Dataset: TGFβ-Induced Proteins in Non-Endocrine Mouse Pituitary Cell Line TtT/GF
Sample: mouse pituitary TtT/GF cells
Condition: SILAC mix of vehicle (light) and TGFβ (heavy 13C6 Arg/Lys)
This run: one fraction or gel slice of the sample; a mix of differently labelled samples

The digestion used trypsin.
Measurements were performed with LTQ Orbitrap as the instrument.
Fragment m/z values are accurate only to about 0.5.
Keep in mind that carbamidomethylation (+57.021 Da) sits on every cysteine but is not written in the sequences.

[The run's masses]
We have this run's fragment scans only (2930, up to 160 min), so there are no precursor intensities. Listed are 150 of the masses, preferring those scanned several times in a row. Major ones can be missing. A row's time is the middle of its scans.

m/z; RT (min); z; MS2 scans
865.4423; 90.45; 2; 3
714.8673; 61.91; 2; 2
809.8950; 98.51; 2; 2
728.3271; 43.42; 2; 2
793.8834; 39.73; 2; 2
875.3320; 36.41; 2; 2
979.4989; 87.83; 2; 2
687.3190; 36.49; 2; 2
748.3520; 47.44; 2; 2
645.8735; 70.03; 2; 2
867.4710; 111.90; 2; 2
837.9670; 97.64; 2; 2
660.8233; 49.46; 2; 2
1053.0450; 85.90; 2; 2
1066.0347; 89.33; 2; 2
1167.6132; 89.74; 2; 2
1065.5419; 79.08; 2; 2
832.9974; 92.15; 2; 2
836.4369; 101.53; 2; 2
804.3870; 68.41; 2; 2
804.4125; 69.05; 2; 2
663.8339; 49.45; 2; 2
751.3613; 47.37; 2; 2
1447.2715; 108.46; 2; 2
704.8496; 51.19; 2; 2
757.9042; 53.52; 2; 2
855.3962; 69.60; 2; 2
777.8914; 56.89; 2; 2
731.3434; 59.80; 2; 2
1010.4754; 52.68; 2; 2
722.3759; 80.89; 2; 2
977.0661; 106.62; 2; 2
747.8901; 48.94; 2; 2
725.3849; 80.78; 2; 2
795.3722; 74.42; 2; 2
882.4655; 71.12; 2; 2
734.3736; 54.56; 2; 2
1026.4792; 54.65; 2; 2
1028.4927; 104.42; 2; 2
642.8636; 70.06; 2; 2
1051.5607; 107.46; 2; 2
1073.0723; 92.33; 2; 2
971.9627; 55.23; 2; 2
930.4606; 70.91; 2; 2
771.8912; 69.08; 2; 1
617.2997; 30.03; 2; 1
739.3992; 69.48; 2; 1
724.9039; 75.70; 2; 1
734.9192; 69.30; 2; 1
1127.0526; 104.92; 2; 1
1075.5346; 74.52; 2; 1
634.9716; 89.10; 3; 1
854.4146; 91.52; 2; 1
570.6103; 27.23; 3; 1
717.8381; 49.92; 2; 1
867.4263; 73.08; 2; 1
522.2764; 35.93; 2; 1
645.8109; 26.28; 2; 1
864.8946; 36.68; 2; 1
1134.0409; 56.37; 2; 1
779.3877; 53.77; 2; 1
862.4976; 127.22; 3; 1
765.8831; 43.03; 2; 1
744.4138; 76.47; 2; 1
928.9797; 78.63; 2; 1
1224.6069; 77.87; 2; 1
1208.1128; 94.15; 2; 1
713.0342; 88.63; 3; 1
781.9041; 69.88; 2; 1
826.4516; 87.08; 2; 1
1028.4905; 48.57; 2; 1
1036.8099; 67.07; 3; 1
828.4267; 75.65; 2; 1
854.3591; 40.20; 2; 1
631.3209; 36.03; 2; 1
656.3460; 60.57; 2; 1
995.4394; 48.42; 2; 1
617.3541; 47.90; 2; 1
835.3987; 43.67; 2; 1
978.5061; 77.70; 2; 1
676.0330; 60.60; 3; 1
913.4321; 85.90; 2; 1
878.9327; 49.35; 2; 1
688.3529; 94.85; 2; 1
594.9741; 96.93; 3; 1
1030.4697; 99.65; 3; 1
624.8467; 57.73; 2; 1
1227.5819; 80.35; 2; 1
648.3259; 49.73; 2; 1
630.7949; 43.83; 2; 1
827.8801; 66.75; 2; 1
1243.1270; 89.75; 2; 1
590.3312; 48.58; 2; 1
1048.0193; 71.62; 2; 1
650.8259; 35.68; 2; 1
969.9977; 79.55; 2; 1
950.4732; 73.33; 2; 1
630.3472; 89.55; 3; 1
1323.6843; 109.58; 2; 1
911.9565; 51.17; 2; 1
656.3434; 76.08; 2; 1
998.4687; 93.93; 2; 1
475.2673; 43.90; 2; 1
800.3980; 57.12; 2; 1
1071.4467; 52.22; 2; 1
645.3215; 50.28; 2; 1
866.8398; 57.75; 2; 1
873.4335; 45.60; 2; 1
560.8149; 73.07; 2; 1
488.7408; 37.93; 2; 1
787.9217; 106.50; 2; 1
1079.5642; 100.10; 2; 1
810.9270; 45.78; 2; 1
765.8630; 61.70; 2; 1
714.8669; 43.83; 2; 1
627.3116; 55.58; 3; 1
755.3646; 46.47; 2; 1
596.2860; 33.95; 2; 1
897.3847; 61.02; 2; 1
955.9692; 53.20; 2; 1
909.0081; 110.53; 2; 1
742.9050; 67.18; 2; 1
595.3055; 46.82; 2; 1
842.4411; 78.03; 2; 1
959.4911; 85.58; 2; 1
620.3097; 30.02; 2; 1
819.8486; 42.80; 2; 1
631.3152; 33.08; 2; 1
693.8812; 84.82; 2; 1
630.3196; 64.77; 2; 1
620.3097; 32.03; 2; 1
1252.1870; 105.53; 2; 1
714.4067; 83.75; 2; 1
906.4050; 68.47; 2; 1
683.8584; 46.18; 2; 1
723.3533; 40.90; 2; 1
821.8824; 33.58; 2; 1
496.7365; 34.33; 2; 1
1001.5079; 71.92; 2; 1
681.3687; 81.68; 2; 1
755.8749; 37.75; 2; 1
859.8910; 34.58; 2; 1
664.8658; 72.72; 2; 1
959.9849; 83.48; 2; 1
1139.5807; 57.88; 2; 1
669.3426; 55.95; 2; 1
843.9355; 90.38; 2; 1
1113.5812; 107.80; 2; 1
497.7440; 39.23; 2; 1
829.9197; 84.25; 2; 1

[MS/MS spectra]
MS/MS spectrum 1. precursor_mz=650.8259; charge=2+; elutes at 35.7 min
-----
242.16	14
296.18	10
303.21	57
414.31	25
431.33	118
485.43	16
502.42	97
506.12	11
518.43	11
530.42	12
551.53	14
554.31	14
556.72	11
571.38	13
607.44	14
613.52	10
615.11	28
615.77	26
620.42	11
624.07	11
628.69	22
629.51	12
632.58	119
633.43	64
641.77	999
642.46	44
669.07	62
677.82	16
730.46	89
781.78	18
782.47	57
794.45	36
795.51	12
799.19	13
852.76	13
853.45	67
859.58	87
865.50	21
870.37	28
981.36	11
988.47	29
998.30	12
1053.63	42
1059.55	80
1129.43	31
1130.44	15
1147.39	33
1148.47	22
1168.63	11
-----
Peptide: QLAEEDLAQQR
Estimated confidence: 0.99
Identified fragments:
303.21 y_2
431.33 y_3
502.42 y_4
641.77 precursor-18^2
730.46 y_6
782.47 b_7-17
853.45 b_8-17
859.58 y_7
870.37 b_8
988.47 y_8
1059.55 y_9

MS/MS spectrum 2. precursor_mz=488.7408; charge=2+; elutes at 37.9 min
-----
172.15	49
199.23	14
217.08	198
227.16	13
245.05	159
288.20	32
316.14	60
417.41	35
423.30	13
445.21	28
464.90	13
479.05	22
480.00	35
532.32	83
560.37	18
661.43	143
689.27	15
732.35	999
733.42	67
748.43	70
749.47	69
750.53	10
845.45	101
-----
Peptide: MLAEDELR
Estimated confidence: 0.99
Identified fragments:
217.08 a_2
227.16 b_2-18
245.05 b_2
316.14 b_3
445.21 b_4
532.32 y_4
661.43 y_5
689.27 b_6
732.35 y_6
733.42 y_6 M+1
845.45 y_7

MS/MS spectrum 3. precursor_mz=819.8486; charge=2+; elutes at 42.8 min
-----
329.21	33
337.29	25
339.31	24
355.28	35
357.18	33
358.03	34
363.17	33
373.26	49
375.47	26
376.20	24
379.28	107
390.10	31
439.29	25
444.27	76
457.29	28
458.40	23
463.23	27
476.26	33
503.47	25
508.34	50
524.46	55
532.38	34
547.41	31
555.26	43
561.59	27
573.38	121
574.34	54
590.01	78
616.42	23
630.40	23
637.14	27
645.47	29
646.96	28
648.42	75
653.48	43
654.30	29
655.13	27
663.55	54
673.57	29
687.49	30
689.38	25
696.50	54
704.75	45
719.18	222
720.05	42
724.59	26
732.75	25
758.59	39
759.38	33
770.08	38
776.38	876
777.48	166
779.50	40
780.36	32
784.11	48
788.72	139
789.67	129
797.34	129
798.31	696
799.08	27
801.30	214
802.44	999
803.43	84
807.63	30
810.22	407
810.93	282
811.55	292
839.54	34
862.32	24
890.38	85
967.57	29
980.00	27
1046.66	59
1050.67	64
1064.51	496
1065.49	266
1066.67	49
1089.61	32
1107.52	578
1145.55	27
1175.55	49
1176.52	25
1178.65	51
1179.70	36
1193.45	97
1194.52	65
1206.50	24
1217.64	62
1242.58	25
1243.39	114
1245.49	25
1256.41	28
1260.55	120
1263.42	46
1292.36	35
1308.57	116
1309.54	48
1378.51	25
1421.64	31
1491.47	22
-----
Peptide: MEDGVGCLETAEEAK
Estimated confidence: 0.99
Identified fragments:
329.21 y_3-18
358.03 b_3-18
376.20 b_3
476.26 y_4
547.41 y_5
630.40 y_6-18
648.42 y_6
810.93 precursor-18^2
862.32 b_8
890.38 y_8
1107.52 y_10
1145.55 b_11-18
1206.50 y_11
1421.64 b_13

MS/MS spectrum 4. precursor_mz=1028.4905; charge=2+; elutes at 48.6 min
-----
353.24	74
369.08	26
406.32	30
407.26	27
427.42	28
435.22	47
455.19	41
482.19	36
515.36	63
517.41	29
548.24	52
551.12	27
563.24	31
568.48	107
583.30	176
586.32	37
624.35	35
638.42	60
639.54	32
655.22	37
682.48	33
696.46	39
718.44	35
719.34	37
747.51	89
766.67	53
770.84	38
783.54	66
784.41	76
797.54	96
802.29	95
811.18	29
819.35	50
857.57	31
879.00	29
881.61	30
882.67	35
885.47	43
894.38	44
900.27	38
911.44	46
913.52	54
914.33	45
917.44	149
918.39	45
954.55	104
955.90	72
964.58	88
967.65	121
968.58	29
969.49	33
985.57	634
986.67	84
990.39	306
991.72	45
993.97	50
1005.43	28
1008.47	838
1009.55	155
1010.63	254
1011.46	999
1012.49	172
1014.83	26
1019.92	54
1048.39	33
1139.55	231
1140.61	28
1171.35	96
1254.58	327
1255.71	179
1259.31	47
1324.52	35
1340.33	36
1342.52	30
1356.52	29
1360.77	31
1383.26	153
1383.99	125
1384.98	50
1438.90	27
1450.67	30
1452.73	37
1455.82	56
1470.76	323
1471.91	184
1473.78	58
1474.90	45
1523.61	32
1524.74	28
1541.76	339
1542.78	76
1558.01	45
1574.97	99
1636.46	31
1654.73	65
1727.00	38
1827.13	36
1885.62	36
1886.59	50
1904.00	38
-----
Peptide: TQTAIASEDMPNTLTEAEK(+6)
Estimated confidence: 0.99
Identified fragments:
353.24 y_3
482.19 y_4
515.36 b_5
568.48 b_6-18
583.30 y_5
586.32 b_6
655.22 b_7-18
696.46 y_6
784.41 b_8-18
797.54 y_7
802.29 b_8
894.38 y_8-17
911.44 y_8
917.44 b_9
918.39 b_9 M+1
1008.47 y_9
1009.55 y_9 M+1
1048.39 b_10
1139.55 y_10
1140.61 y_10 M+1
1254.58 y_11
1255.71 y_11 M+1
1342.52 b_13-18
1360.77 b_13
1452.73 y_13-18
1455.82 b_14-18
1470.76 y_13
1471.91 y_13 M+1
1473.78 b_14
1474.90 b_14 M+1
1523.61 y_14-18
1541.76 y_14
1542.78 y_14 M+1
1574.97 b_15
1654.73 y_15
1904.00 b_18

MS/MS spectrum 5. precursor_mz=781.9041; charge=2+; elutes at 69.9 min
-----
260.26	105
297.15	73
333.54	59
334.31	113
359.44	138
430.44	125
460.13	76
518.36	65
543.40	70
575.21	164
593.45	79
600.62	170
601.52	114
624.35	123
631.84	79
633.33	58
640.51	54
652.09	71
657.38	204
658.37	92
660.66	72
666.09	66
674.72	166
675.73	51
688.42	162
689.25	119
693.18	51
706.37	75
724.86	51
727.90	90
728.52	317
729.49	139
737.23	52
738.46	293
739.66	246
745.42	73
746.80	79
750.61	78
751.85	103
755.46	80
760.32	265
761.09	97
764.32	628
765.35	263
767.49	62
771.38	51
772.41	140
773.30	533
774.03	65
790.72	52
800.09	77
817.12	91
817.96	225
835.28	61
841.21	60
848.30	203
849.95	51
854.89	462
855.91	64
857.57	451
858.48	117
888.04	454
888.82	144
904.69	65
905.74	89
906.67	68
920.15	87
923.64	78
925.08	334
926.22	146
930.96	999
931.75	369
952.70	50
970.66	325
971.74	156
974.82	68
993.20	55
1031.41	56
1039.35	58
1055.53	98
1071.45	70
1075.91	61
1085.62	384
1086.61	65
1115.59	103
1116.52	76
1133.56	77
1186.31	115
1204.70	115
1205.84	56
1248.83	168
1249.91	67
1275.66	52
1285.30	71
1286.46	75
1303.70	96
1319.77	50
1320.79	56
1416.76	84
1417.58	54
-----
Peptide: ENAYDLEANLAVLK
Estimated confidence: 0.99
Identified fragments:
260.26 y_2
297.15 b_3-18
359.44 y_3
430.44 y_4
543.40 y_5
575.21 b_5-18
640.51 y_6-17
657.38 y_6
658.37 y_6 M+1
688.42 b_6-18
706.37 b_6
728.52 y_7
729.49 y_7 M+1
773.30 precursor-18^2
835.28 b_7
857.57 y_8
858.48 y_8 M+1
952.70 y_9-18
970.66 y_9
971.74 y_9 M+1
1085.62 y_10
1086.61 y_10 M+1
1115.59 b_10-18
1133.56 b_10
1204.70 b_11
1205.84 b_11 M+1
1248.83 y_11
1249.91 y_11 M+1
1275.66 a_12
1303.70 b_12
1319.77 y_12
1416.76 b_13
1417.58 b_13 M+1

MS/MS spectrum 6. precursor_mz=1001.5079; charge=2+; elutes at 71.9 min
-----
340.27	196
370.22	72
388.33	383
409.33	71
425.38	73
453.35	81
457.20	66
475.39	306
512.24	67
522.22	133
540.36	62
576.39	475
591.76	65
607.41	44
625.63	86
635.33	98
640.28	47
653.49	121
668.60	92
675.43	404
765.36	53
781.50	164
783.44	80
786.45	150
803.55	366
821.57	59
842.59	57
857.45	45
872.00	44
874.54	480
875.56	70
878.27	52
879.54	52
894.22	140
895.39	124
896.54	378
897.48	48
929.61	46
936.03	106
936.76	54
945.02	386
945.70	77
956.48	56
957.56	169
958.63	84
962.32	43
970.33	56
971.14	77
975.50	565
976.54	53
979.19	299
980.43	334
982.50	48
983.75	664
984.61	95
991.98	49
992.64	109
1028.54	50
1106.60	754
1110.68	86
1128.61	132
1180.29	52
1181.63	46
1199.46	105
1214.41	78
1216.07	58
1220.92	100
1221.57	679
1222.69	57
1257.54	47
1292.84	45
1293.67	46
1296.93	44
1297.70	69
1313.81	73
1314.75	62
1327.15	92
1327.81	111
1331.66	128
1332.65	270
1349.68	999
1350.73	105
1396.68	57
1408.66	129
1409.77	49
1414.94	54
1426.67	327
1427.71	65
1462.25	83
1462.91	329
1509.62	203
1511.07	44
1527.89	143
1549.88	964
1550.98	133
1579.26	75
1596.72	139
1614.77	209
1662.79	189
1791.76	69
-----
Peptide: IPEISIQDMTAQVTSPSGK
Estimated confidence: 0.99
Identified fragments:
340.27 b_3
370.22 y_4-18
388.33 y_4
425.38 a_4
453.35 b_4
457.20 y_5-18
475.39 y_5
512.24 a_5
522.22 b_5-18
540.36 b_5
576.39 y_6
625.63 a_6
635.33 b_6-18
653.49 b_6
675.43 y_7
781.50 b_7
786.45 y_8-17
803.55 y_8
857.45 y_9-17
874.54 y_9
875.56 y_9 M+1
879.54 b_8-17
896.54 b_8
897.48 b_8 M+1
936.03 y_18-18^2
945.02 y_18^2
957.56 y_10-18
958.63 y_10-18 M+1
975.50 y_10
976.54 y_10 M+1
992.64 precursor-18^2
1106.60 y_11
1110.68 b_10-18
1128.61 b_10
1181.63 b_11-18
1199.46 b_11
1221.57 y_12
1222.69 y_12 M+1
1327.81 b_12
1331.66 y_13-18
1332.65 y_13-17
1349.68 y_13
1350.73 y_13 M+1
1408.66 b_13-18
1426.67 b_13
1427.71 b_13 M+1
1462.91 y_14
1509.62 b_14-18
1527.89 b_14
1549.88 y_15
1550.98 y_15 M+1
1596.72 b_15-18
1614.77 b_15
1662.79 y_16

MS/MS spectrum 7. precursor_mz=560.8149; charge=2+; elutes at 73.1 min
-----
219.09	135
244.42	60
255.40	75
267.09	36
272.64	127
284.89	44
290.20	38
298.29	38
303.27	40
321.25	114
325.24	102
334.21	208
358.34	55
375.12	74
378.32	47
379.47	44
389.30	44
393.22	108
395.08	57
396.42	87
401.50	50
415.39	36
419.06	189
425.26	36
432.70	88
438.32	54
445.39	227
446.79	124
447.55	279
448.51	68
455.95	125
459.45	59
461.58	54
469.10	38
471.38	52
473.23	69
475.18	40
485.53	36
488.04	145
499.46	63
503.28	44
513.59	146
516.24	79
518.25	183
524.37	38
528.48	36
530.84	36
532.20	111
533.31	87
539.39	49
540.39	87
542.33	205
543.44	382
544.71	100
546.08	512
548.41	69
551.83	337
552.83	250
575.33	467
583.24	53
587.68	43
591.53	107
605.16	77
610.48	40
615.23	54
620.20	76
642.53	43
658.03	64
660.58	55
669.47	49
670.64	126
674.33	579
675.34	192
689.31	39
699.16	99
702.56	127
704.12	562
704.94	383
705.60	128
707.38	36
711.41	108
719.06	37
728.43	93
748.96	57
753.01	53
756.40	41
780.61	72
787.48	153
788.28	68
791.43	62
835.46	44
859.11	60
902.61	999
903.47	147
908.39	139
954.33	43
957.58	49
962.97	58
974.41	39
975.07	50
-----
Peptide: FADIVSILDK
Estimated confidence: 0.99
Identified fragments:
219.09 b_2
334.21 b_3
375.12 y_3
546.08 b_5
551.83 precursor-18^2
575.33 y_5
615.23 b_6-18
674.33 y_6
675.34 y_6 M+1
728.43 b_7-18
787.48 y_7
788.28 y_7 M+1
902.61 y_8
903.47 y_8 M+1
974.41 b_9

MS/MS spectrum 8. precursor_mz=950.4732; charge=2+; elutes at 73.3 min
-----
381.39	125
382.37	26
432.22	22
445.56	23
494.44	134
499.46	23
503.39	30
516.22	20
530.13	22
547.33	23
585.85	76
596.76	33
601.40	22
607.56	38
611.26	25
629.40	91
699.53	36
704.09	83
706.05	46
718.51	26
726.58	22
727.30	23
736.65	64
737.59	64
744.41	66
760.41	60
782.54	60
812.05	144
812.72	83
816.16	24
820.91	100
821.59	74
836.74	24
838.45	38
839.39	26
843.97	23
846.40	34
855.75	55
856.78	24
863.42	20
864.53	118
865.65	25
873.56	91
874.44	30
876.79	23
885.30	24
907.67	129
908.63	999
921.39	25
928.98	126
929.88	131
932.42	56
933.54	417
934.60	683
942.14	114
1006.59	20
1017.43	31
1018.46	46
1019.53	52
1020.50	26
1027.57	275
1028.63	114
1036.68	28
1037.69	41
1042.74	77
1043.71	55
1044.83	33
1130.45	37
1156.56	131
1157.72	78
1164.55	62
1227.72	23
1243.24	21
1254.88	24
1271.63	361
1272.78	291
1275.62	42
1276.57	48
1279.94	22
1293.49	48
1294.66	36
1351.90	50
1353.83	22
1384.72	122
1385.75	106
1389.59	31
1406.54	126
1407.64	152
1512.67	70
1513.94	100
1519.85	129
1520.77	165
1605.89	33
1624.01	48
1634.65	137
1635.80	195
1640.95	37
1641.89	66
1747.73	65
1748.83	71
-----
Peptide: MQQQLDEYQELLDIK(+6)
Estimated confidence: 0.99
Identified fragments:
381.39 y_3
382.37 y_3 M+1
494.44 y_4
516.22 b_4
601.40 a_5
607.56 y_5
611.26 b_5-18
629.40 b_5
718.51 y_6-18
727.30 b_6-17
744.41 b_6
812.05 y_13-18^2
820.91 y_13^2
846.40 y_7-18
864.53 y_7
865.65 y_7 M+1
873.56 b_7
874.44 b_7 M+1
1018.46 b_8-18
1019.53 b_8-17
1020.50 b_8-17 M+1
1027.57 y_8
1028.63 y_8 M+1
1156.56 y_9
1157.72 y_9 M+1
1164.55 b_9
1271.63 y_10
1272.78 y_10 M+1
1275.62 b_10-18
1276.57 b_10-17
1293.49 b_10
1294.66 b_10 M+1
1384.72 y_11
1385.75 y_11 M+1
1389.59 b_11-17
1406.54 b_11
1512.67 y_12
1519.85 b_12
1634.65 b_13
1640.95 y_13
1747.73 b_14
1748.83 b_14 M+1

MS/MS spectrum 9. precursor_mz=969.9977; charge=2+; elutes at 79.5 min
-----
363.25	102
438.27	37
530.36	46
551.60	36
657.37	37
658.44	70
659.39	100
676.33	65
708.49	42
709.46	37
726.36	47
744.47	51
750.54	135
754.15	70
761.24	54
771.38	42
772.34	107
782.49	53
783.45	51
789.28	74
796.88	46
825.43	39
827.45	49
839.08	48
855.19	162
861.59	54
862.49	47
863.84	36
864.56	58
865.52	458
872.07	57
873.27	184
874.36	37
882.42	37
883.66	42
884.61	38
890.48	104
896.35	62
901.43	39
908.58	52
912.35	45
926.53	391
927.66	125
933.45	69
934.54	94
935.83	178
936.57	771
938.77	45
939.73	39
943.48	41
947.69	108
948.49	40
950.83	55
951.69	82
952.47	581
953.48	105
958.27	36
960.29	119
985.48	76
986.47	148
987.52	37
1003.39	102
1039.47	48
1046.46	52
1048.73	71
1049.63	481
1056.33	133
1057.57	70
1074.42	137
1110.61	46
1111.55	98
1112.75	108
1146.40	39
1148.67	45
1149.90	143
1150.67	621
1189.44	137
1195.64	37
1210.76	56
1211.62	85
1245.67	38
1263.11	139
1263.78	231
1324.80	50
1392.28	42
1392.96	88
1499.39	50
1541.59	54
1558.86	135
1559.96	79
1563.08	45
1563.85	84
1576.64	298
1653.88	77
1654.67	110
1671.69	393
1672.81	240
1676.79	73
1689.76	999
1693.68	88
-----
Peptide: FLDGNELTLADCNLLPK(+6)
Estimated confidence: 0.99
Identified fragments:
363.25 y_3
530.36 b_5-17
658.44 b_6-18
659.39 b_6-17
676.33 b_6
750.54 y_6
771.38 b_7-18
772.34 b_7-17
782.49 y_14^2
789.28 b_7
865.52 y_7
890.48 b_8
936.57 y_8
985.48 b_9-18
986.47 b_9-17
987.52 b_9-17 M+1
1003.39 b_9
1049.63 y_9
1074.42 b_10
1150.67 y_10
1189.44 b_11
1245.67 y_11-18
1263.78 y_11
1392.96 y_12
1558.86 b_14-18
1559.96 b_14-18 M+1
1563.85 y_14
1576.64 b_14
1689.76 b_15

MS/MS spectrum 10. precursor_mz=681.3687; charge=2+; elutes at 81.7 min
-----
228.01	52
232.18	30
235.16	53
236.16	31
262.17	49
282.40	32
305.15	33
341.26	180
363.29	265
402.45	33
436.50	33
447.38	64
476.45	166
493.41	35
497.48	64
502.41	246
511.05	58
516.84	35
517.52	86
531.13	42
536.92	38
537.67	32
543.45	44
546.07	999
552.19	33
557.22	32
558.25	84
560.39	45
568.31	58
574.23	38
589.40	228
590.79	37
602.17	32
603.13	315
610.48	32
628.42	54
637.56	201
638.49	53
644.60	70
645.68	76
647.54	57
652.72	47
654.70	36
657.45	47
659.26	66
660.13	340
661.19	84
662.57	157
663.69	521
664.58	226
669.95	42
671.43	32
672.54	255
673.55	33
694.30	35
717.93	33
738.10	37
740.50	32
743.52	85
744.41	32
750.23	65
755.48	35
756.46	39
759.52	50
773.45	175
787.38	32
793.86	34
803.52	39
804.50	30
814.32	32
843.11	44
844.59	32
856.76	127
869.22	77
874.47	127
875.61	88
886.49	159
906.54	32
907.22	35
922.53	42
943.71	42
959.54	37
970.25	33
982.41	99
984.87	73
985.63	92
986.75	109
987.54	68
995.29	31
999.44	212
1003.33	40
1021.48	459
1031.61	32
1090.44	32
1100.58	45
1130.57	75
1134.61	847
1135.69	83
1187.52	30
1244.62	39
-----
Peptide: NLLDSMVLITDK
Estimated confidence: 0.99
Identified fragments:
262.17 y_2
341.26 b_3
363.29 y_3
476.45 y_4
502.41 y_9-18^2
543.45 b_5
589.40 y_5
671.43 y_6-17
672.54 precursor-18^2
755.48 b_7-18
756.46 b_7-17
773.45 b_7
886.49 b_8
906.54 y_8
1021.48 y_9
1100.58 b_10
1134.61 y_10
1135.69 y_10 M+1

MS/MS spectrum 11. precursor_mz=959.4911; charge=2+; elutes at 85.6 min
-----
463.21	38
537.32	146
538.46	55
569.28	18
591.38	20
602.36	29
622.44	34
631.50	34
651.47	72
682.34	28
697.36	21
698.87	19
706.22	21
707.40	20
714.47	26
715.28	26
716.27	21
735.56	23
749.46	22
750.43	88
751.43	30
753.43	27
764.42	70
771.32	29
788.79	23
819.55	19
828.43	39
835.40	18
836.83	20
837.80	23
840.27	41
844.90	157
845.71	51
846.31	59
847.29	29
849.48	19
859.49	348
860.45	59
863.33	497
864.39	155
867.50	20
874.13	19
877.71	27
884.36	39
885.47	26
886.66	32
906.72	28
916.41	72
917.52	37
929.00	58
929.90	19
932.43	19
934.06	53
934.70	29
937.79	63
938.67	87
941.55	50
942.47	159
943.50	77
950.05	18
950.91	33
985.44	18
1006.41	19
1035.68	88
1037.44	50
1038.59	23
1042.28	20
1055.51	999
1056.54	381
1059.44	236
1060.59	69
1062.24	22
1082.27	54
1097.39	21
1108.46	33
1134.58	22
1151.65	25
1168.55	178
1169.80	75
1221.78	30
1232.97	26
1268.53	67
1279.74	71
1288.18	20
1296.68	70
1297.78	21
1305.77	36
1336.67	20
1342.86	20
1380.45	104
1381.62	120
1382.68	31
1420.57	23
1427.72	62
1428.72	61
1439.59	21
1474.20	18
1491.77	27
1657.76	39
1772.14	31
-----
Peptide: VDYIMQLPVPMDAALNK
Estimated confidence: 0.99
Identified fragments:
463.21 a_4
622.44 b_5
750.43 b_6
751.43 b_6 M+1
846.31 b_7-17
847.29 b_7-17 M+1
859.49 y_8
860.45 y_8 M+1
863.33 b_7
864.39 b_7 M+1
942.47 b_8-18
1037.44 y_10-18
1055.51 y_10
1056.54 y_10 M+1
1059.44 b_9
1060.59 b_9 M+1
1151.65 y_11-17
1168.55 y_11
1296.68 y_12
1297.78 y_12 M+1
1427.72 y_13
1428.72 y_13 M+1
1657.76 b_15

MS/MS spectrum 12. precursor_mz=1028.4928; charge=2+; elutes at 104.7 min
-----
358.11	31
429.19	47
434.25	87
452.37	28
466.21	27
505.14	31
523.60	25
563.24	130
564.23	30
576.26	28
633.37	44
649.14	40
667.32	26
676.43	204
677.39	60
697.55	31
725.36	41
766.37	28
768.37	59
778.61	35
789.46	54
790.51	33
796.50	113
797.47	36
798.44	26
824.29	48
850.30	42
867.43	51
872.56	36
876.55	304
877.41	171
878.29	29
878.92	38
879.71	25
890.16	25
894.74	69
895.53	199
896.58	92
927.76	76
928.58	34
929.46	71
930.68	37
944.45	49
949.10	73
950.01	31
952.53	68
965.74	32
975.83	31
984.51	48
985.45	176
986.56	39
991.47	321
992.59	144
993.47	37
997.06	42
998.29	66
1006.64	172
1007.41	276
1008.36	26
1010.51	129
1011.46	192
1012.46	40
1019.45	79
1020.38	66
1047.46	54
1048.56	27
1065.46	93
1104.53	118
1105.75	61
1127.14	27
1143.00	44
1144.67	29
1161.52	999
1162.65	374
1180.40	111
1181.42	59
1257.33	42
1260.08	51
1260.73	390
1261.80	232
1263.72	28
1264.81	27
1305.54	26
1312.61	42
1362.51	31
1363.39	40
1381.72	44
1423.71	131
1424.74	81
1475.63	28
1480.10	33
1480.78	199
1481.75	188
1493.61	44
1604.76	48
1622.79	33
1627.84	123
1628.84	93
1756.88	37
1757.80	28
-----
Peptide: APMEFGYVGIDSILEQMR
Estimated confidence: 0.99
Identified fragments:
429.19 b_4
434.25 y_3
563.24 y_4
564.23 y_4 M+1
576.26 b_5
633.37 b_6
676.43 y_5
677.39 y_5 M+1
768.37 a_7
789.46 y_6
790.51 y_6 M+1
796.50 b_7
797.47 b_7 M+1
867.43 a_8
876.55 y_7
895.53 b_8
896.58 b_8 M+1
952.53 b_9
991.47 y_8
992.59 y_8 M+1
1047.46 b_10-18
1048.56 b_10-18 M+1
1065.46 b_10
1104.53 y_9
1144.67 y_10-17
1161.52 y_10
1162.65 y_10 M+1
1180.40 b_11
1181.42 b_11 M+1
1260.73 y_11
1261.80 y_11 M+1
1423.71 y_12
1424.74 y_12 M+1
1480.78 y_13
1481.75 y_13 M+1
1493.61 b_14
1604.76 b_15-18
1622.79 b_15
1627.84 y_14
1628.84 y_14 M+1
1756.88 y_15
1757.80 y_15 M+1

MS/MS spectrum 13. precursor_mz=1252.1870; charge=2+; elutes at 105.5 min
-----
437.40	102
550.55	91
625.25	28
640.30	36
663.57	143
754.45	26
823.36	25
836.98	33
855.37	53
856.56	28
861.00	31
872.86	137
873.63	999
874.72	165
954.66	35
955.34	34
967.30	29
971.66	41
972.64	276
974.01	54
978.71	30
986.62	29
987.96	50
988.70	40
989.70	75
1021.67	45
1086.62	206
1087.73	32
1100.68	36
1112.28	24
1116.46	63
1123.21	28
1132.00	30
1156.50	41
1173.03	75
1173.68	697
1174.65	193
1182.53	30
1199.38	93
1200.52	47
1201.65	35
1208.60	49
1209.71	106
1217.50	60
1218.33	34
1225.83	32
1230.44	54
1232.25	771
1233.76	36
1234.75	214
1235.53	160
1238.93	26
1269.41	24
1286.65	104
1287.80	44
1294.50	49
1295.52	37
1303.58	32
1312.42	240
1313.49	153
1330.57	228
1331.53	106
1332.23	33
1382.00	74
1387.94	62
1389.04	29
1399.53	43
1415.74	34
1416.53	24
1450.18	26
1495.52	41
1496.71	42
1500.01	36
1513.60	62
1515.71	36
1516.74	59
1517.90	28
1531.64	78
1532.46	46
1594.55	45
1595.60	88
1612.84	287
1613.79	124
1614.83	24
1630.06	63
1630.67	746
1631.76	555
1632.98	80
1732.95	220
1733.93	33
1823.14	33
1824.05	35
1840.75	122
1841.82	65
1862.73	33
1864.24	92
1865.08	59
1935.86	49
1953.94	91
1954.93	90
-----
Peptide: VELNALMTDETISNVPILILGNK(+6)
Estimated confidence: 0.99
Identified fragments:
437.40 y_4
550.55 y_5
640.30 b_6
663.57 y_6
754.45 b_7-17
855.37 b_8-17
873.63 y_8
874.72 y_8 M+1
954.66 y_9-18
972.64 y_9
1086.62 y_10
1087.73 y_10 M+1
1116.46 b_10
1173.68 y_11
1174.65 y_11 M+1
1199.38 b_11-18
1217.50 b_11
1218.33 b_11 M+1
1286.65 y_12
1287.80 y_12 M+1
1312.42 b_12-18
1313.49 b_12-18 M+1
1330.57 b_12
1331.53 b_12 M+1
1387.94 y_13
1389.04 y_13 M+1
1399.53 b_13-18
1513.60 b_14-18
1516.74 y_14
1517.90 y_14 M+1
1531.64 b_14
1532.46 b_14 M+1
1612.84 b_15-18
1613.79 b_15-18 M+1
1630.67 b_15
1732.95 y_16
1733.93 y_16 M+1
1840.75 b_17
1841.82 b_17 M+1
1864.24 y_17
1865.08 y_17 M+1
1935.86 b_18-18
1953.94 b_18
1954.93 b_18 M+1

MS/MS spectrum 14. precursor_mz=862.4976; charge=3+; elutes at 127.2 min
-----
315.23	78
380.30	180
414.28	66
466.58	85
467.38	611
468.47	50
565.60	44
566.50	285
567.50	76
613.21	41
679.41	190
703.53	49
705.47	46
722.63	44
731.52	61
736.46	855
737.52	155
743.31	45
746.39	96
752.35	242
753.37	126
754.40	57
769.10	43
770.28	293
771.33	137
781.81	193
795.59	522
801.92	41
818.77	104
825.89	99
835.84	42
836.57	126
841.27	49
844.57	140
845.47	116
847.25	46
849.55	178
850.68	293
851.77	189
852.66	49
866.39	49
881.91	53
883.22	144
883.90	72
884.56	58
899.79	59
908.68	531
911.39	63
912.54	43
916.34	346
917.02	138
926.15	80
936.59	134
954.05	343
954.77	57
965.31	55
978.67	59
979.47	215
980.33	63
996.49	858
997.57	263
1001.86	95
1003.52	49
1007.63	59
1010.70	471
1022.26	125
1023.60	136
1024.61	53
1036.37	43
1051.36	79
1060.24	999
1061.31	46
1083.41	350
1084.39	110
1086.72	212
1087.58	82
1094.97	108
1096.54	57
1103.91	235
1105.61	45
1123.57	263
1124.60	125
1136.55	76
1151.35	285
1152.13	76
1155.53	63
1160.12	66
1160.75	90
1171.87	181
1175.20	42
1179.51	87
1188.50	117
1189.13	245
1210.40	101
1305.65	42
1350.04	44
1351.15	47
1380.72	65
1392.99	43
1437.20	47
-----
Peptide: DQAVENILLSPLVVASSLGLVSLGGK(+6)
Estimated confidence: 0.99
Identified fragments:
315.23 b_3
380.30 y_4
414.28 b_4
467.38 y_5
468.47 y_5 M+1
566.50 y_6
567.50 y_6 M+1
679.41 y_7
703.53 y_15^2
736.46 y_8
737.52 y_8 M+1
746.39 b_14^2
752.35 b_7-18 or y_16^2
770.28 b_7
771.33 b_7 M+1
781.81 b_15^2
795.59 y_17^2
825.89 b_16^2
849.55 y_9
866.39 b_8-17
908.68 y_19^2
916.34 b_18-18^2
936.59 y_10
954.05 b_19^2
965.31 y_20^2
979.47 b_9-17
980.33 b_9-17 M+1
996.49 b_9
997.57 b_9 M+1
1010.70 b_20^2
1022.26 y_21^2
1023.60 y_11
1024.61 y_11 M+1
1060.24 b_21^2
1083.41 b_10
1084.39 b_10 M+1
1086.72 y_22^2
1103.91 b_22^2
1151.35 b_23-18^2
1160.12 b_23^2
1171.87 y_24^2
1189.13 b_24^2

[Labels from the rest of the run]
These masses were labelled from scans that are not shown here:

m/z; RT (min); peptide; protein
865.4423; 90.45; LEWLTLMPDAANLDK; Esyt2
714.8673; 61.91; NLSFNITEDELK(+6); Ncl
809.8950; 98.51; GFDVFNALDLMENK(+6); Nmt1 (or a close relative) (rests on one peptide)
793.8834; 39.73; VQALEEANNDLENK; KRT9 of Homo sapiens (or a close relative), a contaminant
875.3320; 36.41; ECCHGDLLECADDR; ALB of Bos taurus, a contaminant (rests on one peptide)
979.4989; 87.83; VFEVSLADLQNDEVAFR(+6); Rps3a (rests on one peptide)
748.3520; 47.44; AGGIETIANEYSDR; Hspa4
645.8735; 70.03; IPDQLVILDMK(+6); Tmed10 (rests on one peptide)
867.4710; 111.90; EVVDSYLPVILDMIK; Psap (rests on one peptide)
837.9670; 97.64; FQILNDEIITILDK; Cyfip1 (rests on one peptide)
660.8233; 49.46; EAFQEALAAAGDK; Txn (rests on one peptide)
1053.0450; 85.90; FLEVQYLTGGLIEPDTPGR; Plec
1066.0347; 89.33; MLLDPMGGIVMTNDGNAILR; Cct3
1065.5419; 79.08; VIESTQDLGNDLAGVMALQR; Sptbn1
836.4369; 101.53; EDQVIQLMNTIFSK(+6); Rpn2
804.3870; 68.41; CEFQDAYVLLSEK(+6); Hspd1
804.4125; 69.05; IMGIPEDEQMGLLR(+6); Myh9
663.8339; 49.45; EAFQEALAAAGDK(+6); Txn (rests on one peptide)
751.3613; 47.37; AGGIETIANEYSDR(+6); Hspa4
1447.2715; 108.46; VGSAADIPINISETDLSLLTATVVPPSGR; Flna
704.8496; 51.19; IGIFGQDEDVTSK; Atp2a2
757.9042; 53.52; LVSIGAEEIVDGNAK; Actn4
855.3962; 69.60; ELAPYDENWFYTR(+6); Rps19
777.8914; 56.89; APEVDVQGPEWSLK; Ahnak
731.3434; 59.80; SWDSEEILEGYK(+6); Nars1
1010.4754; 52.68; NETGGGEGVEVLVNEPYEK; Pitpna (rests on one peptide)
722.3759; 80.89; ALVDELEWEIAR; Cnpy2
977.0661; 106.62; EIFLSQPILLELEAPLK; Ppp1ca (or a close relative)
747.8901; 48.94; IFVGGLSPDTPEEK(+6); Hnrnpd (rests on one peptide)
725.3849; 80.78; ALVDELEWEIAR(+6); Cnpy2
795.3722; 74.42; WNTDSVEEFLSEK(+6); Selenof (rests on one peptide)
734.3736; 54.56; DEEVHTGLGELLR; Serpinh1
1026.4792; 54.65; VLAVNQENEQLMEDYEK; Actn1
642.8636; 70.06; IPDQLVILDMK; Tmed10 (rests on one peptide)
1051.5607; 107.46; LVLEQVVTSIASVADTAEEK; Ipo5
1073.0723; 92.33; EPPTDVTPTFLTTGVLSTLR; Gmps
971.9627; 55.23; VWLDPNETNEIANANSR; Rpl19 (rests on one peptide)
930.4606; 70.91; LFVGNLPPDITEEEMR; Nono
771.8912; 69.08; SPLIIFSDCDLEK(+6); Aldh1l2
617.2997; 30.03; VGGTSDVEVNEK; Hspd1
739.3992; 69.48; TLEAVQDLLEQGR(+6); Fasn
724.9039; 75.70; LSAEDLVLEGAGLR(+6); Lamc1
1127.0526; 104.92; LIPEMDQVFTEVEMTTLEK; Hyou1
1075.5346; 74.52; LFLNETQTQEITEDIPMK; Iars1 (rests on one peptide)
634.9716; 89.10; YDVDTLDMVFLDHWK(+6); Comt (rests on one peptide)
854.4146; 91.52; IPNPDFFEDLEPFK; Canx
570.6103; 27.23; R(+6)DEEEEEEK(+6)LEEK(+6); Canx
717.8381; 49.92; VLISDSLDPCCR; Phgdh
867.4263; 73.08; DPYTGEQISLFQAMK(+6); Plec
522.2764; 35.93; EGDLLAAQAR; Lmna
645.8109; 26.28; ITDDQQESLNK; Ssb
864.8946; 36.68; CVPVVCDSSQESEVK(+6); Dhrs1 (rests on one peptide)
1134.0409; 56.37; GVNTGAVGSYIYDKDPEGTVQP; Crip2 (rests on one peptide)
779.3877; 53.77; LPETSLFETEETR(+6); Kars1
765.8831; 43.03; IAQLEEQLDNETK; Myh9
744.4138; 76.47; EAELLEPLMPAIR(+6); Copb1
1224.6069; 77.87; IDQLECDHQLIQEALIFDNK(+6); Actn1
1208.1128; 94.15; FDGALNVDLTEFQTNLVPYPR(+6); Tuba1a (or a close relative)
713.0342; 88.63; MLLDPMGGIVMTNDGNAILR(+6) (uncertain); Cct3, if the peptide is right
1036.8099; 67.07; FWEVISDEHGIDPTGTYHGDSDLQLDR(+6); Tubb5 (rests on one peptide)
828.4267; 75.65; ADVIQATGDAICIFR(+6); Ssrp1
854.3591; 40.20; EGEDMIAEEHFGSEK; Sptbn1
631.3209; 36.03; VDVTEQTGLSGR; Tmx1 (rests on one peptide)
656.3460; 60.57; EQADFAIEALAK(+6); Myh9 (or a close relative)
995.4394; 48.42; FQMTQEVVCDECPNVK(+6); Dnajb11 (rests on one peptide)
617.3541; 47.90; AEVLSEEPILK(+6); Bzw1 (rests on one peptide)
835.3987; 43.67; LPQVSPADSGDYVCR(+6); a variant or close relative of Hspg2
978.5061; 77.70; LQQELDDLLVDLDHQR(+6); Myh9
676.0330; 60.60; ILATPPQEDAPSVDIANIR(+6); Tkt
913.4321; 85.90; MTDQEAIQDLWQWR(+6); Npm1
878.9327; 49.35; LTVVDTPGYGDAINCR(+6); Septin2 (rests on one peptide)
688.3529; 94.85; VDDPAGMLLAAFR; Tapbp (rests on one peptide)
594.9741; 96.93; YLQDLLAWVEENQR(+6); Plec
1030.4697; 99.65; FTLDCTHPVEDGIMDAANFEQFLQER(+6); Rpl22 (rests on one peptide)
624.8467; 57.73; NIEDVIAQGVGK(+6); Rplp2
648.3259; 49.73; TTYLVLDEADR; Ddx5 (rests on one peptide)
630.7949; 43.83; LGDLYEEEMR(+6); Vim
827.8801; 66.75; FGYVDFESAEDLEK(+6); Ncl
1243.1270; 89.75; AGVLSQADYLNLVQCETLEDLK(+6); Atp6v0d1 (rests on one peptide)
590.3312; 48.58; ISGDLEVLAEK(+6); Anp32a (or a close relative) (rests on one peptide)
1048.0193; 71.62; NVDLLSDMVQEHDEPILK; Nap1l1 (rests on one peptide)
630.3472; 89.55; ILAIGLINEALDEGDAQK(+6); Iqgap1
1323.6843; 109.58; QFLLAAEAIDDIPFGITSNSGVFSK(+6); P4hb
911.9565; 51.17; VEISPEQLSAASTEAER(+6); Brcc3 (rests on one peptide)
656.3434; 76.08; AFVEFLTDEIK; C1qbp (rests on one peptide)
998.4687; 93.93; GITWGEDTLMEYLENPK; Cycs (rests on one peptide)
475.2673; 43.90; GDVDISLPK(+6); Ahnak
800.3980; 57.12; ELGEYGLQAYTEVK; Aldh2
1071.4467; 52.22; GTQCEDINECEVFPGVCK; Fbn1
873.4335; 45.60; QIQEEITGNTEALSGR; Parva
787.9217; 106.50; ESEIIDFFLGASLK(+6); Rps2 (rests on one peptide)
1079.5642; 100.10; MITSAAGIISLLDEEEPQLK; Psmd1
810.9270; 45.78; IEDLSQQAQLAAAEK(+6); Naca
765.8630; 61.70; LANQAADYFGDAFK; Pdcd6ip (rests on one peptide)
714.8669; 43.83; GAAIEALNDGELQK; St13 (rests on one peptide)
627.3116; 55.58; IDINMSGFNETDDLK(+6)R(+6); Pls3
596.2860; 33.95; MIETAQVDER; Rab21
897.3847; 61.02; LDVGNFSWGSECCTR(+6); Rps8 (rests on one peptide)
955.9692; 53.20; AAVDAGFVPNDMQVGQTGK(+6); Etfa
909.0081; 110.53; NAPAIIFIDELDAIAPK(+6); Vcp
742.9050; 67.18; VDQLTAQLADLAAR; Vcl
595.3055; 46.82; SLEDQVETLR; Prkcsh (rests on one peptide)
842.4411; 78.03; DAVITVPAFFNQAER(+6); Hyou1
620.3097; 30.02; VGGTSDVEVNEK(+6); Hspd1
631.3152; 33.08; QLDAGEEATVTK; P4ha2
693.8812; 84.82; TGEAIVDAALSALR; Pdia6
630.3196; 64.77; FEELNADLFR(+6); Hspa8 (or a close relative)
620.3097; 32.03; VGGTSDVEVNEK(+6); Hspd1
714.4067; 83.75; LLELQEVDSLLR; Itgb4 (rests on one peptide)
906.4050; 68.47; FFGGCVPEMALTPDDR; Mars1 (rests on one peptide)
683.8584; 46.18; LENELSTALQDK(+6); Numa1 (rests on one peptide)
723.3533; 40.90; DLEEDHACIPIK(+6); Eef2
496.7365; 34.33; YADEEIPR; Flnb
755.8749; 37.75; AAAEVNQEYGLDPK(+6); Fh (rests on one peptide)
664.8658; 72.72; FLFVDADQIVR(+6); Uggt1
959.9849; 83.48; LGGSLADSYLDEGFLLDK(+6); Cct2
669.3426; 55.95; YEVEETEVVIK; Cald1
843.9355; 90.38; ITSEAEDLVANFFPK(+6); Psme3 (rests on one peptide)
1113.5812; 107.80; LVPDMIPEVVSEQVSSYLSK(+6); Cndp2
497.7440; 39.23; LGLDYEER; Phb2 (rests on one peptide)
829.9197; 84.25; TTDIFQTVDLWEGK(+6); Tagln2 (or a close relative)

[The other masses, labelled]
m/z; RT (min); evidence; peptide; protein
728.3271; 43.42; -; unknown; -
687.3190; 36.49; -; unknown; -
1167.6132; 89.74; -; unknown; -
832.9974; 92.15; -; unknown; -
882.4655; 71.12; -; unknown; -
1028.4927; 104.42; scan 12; APMEFGYVGIDSILEQMR; Septin9
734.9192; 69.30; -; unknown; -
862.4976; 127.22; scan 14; DQAVENILLSPLVVASSLGLVSLGGK(+6); Serpinh1
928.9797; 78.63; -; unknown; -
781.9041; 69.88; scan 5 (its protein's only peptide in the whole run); ENAYDLEANLAVLK; Eif3k (rests on one peptide)
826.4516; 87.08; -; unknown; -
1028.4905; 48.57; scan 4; TQTAIASEDMPNTLTEAEK(+6); Sptbn1
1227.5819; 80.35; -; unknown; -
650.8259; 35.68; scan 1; QLAEEDLAQQR; Plec
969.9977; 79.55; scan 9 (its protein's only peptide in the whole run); FLDGNELTLADCNLLPK(+6); Clic1 (rests on one peptide)
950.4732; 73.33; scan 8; MQQQLDEYQELLDIK(+6); Lmna
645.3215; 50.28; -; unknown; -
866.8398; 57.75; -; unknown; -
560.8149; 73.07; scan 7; FADIVSILDK; Epha2
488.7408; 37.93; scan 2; MLAEDELR; Arf1 (or a close relative)
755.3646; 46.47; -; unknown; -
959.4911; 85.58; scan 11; VDYIMQLPVPMDAALNK; Usp5
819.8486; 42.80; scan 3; MEDGVGCLETAEEAK; Myh9
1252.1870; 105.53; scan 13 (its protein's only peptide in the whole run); VELNALMTDETISNVPILILGNK(+6); Sar1a (rests on one peptide)
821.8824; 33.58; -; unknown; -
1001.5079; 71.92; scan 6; IPEISIQDMTAQVTSPSGK; Flna
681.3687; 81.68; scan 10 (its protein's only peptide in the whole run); NLLDSMVLITDK; Gpc1 (rests on one peptide)
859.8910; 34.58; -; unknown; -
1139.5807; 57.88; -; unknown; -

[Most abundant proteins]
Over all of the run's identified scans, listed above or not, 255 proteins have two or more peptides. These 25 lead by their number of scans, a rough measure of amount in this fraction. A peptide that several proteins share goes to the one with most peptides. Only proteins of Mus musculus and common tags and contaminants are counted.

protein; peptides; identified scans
Actin, cytoplasmic 2 (Actg1, P63260) (or a close relative); 4; 185
AHNAK nucleoprotein (Ahnak, E9Q616); 30; 45
Protein disulfide-isomerase (P4hb, P09103); 4; 44
Endoplasmin (Hsp90b1, P08113); 4; 44
Plectin (Plec, Q9QXS1); 23; 42
Myosin-9 (Myh9, Q8VDD5); 23; 42
Pyruvate kinase PKM (Pkm, P52480); 7; 40
Alpha-enolase (Eno1, P17182); 3; 35
Filamin-A (Flna, Q8BTM8); 15; 32
Vimentin (Vim, P20152); 9; 28
60 kDa heat shock protein, mitochondrial (Hspd1, P63038); 8; 25
Nestin (Nes, Q6P5H2); 14; 22
Alpha-actinin-1 (Actn1, Q7TPR4); 10; 21
Fibronectin (Fn1, P11276); 8; 18
Heterogeneous nuclear ribonucleoprotein A1 (Hnrnpa1, P49312); 3; 17
Spectrin beta chain, non-erythrocytic 1 (Sptbn1, Q62261); 9; 15
Calnexin (Canx, P35564); 7; 15
Tropomyosin alpha-1 chain (Tpm1, P58771); 6; 15
Heat shock cognate 71 kDa protein (Hspa8, P63017); 3; 15
Filamin-B (Flnb, Q80X90); 9; 14
Heat shock protein HSP 90-alpha (Hsp90aa1, P07901); 8; 14
Ras GTPase-activating-like protein IQGAP1 (Iqgap1, Q9JKF1); 7; 13
Spectrin alpha chain, non-erythrocytic 1 (Sptan1, P16546); 11; 12
Prelamin-A/C (Lmna, P48678); 6; 12
Endoplasmic reticulum chaperone BiP (Hspa5, P20029); 6; 11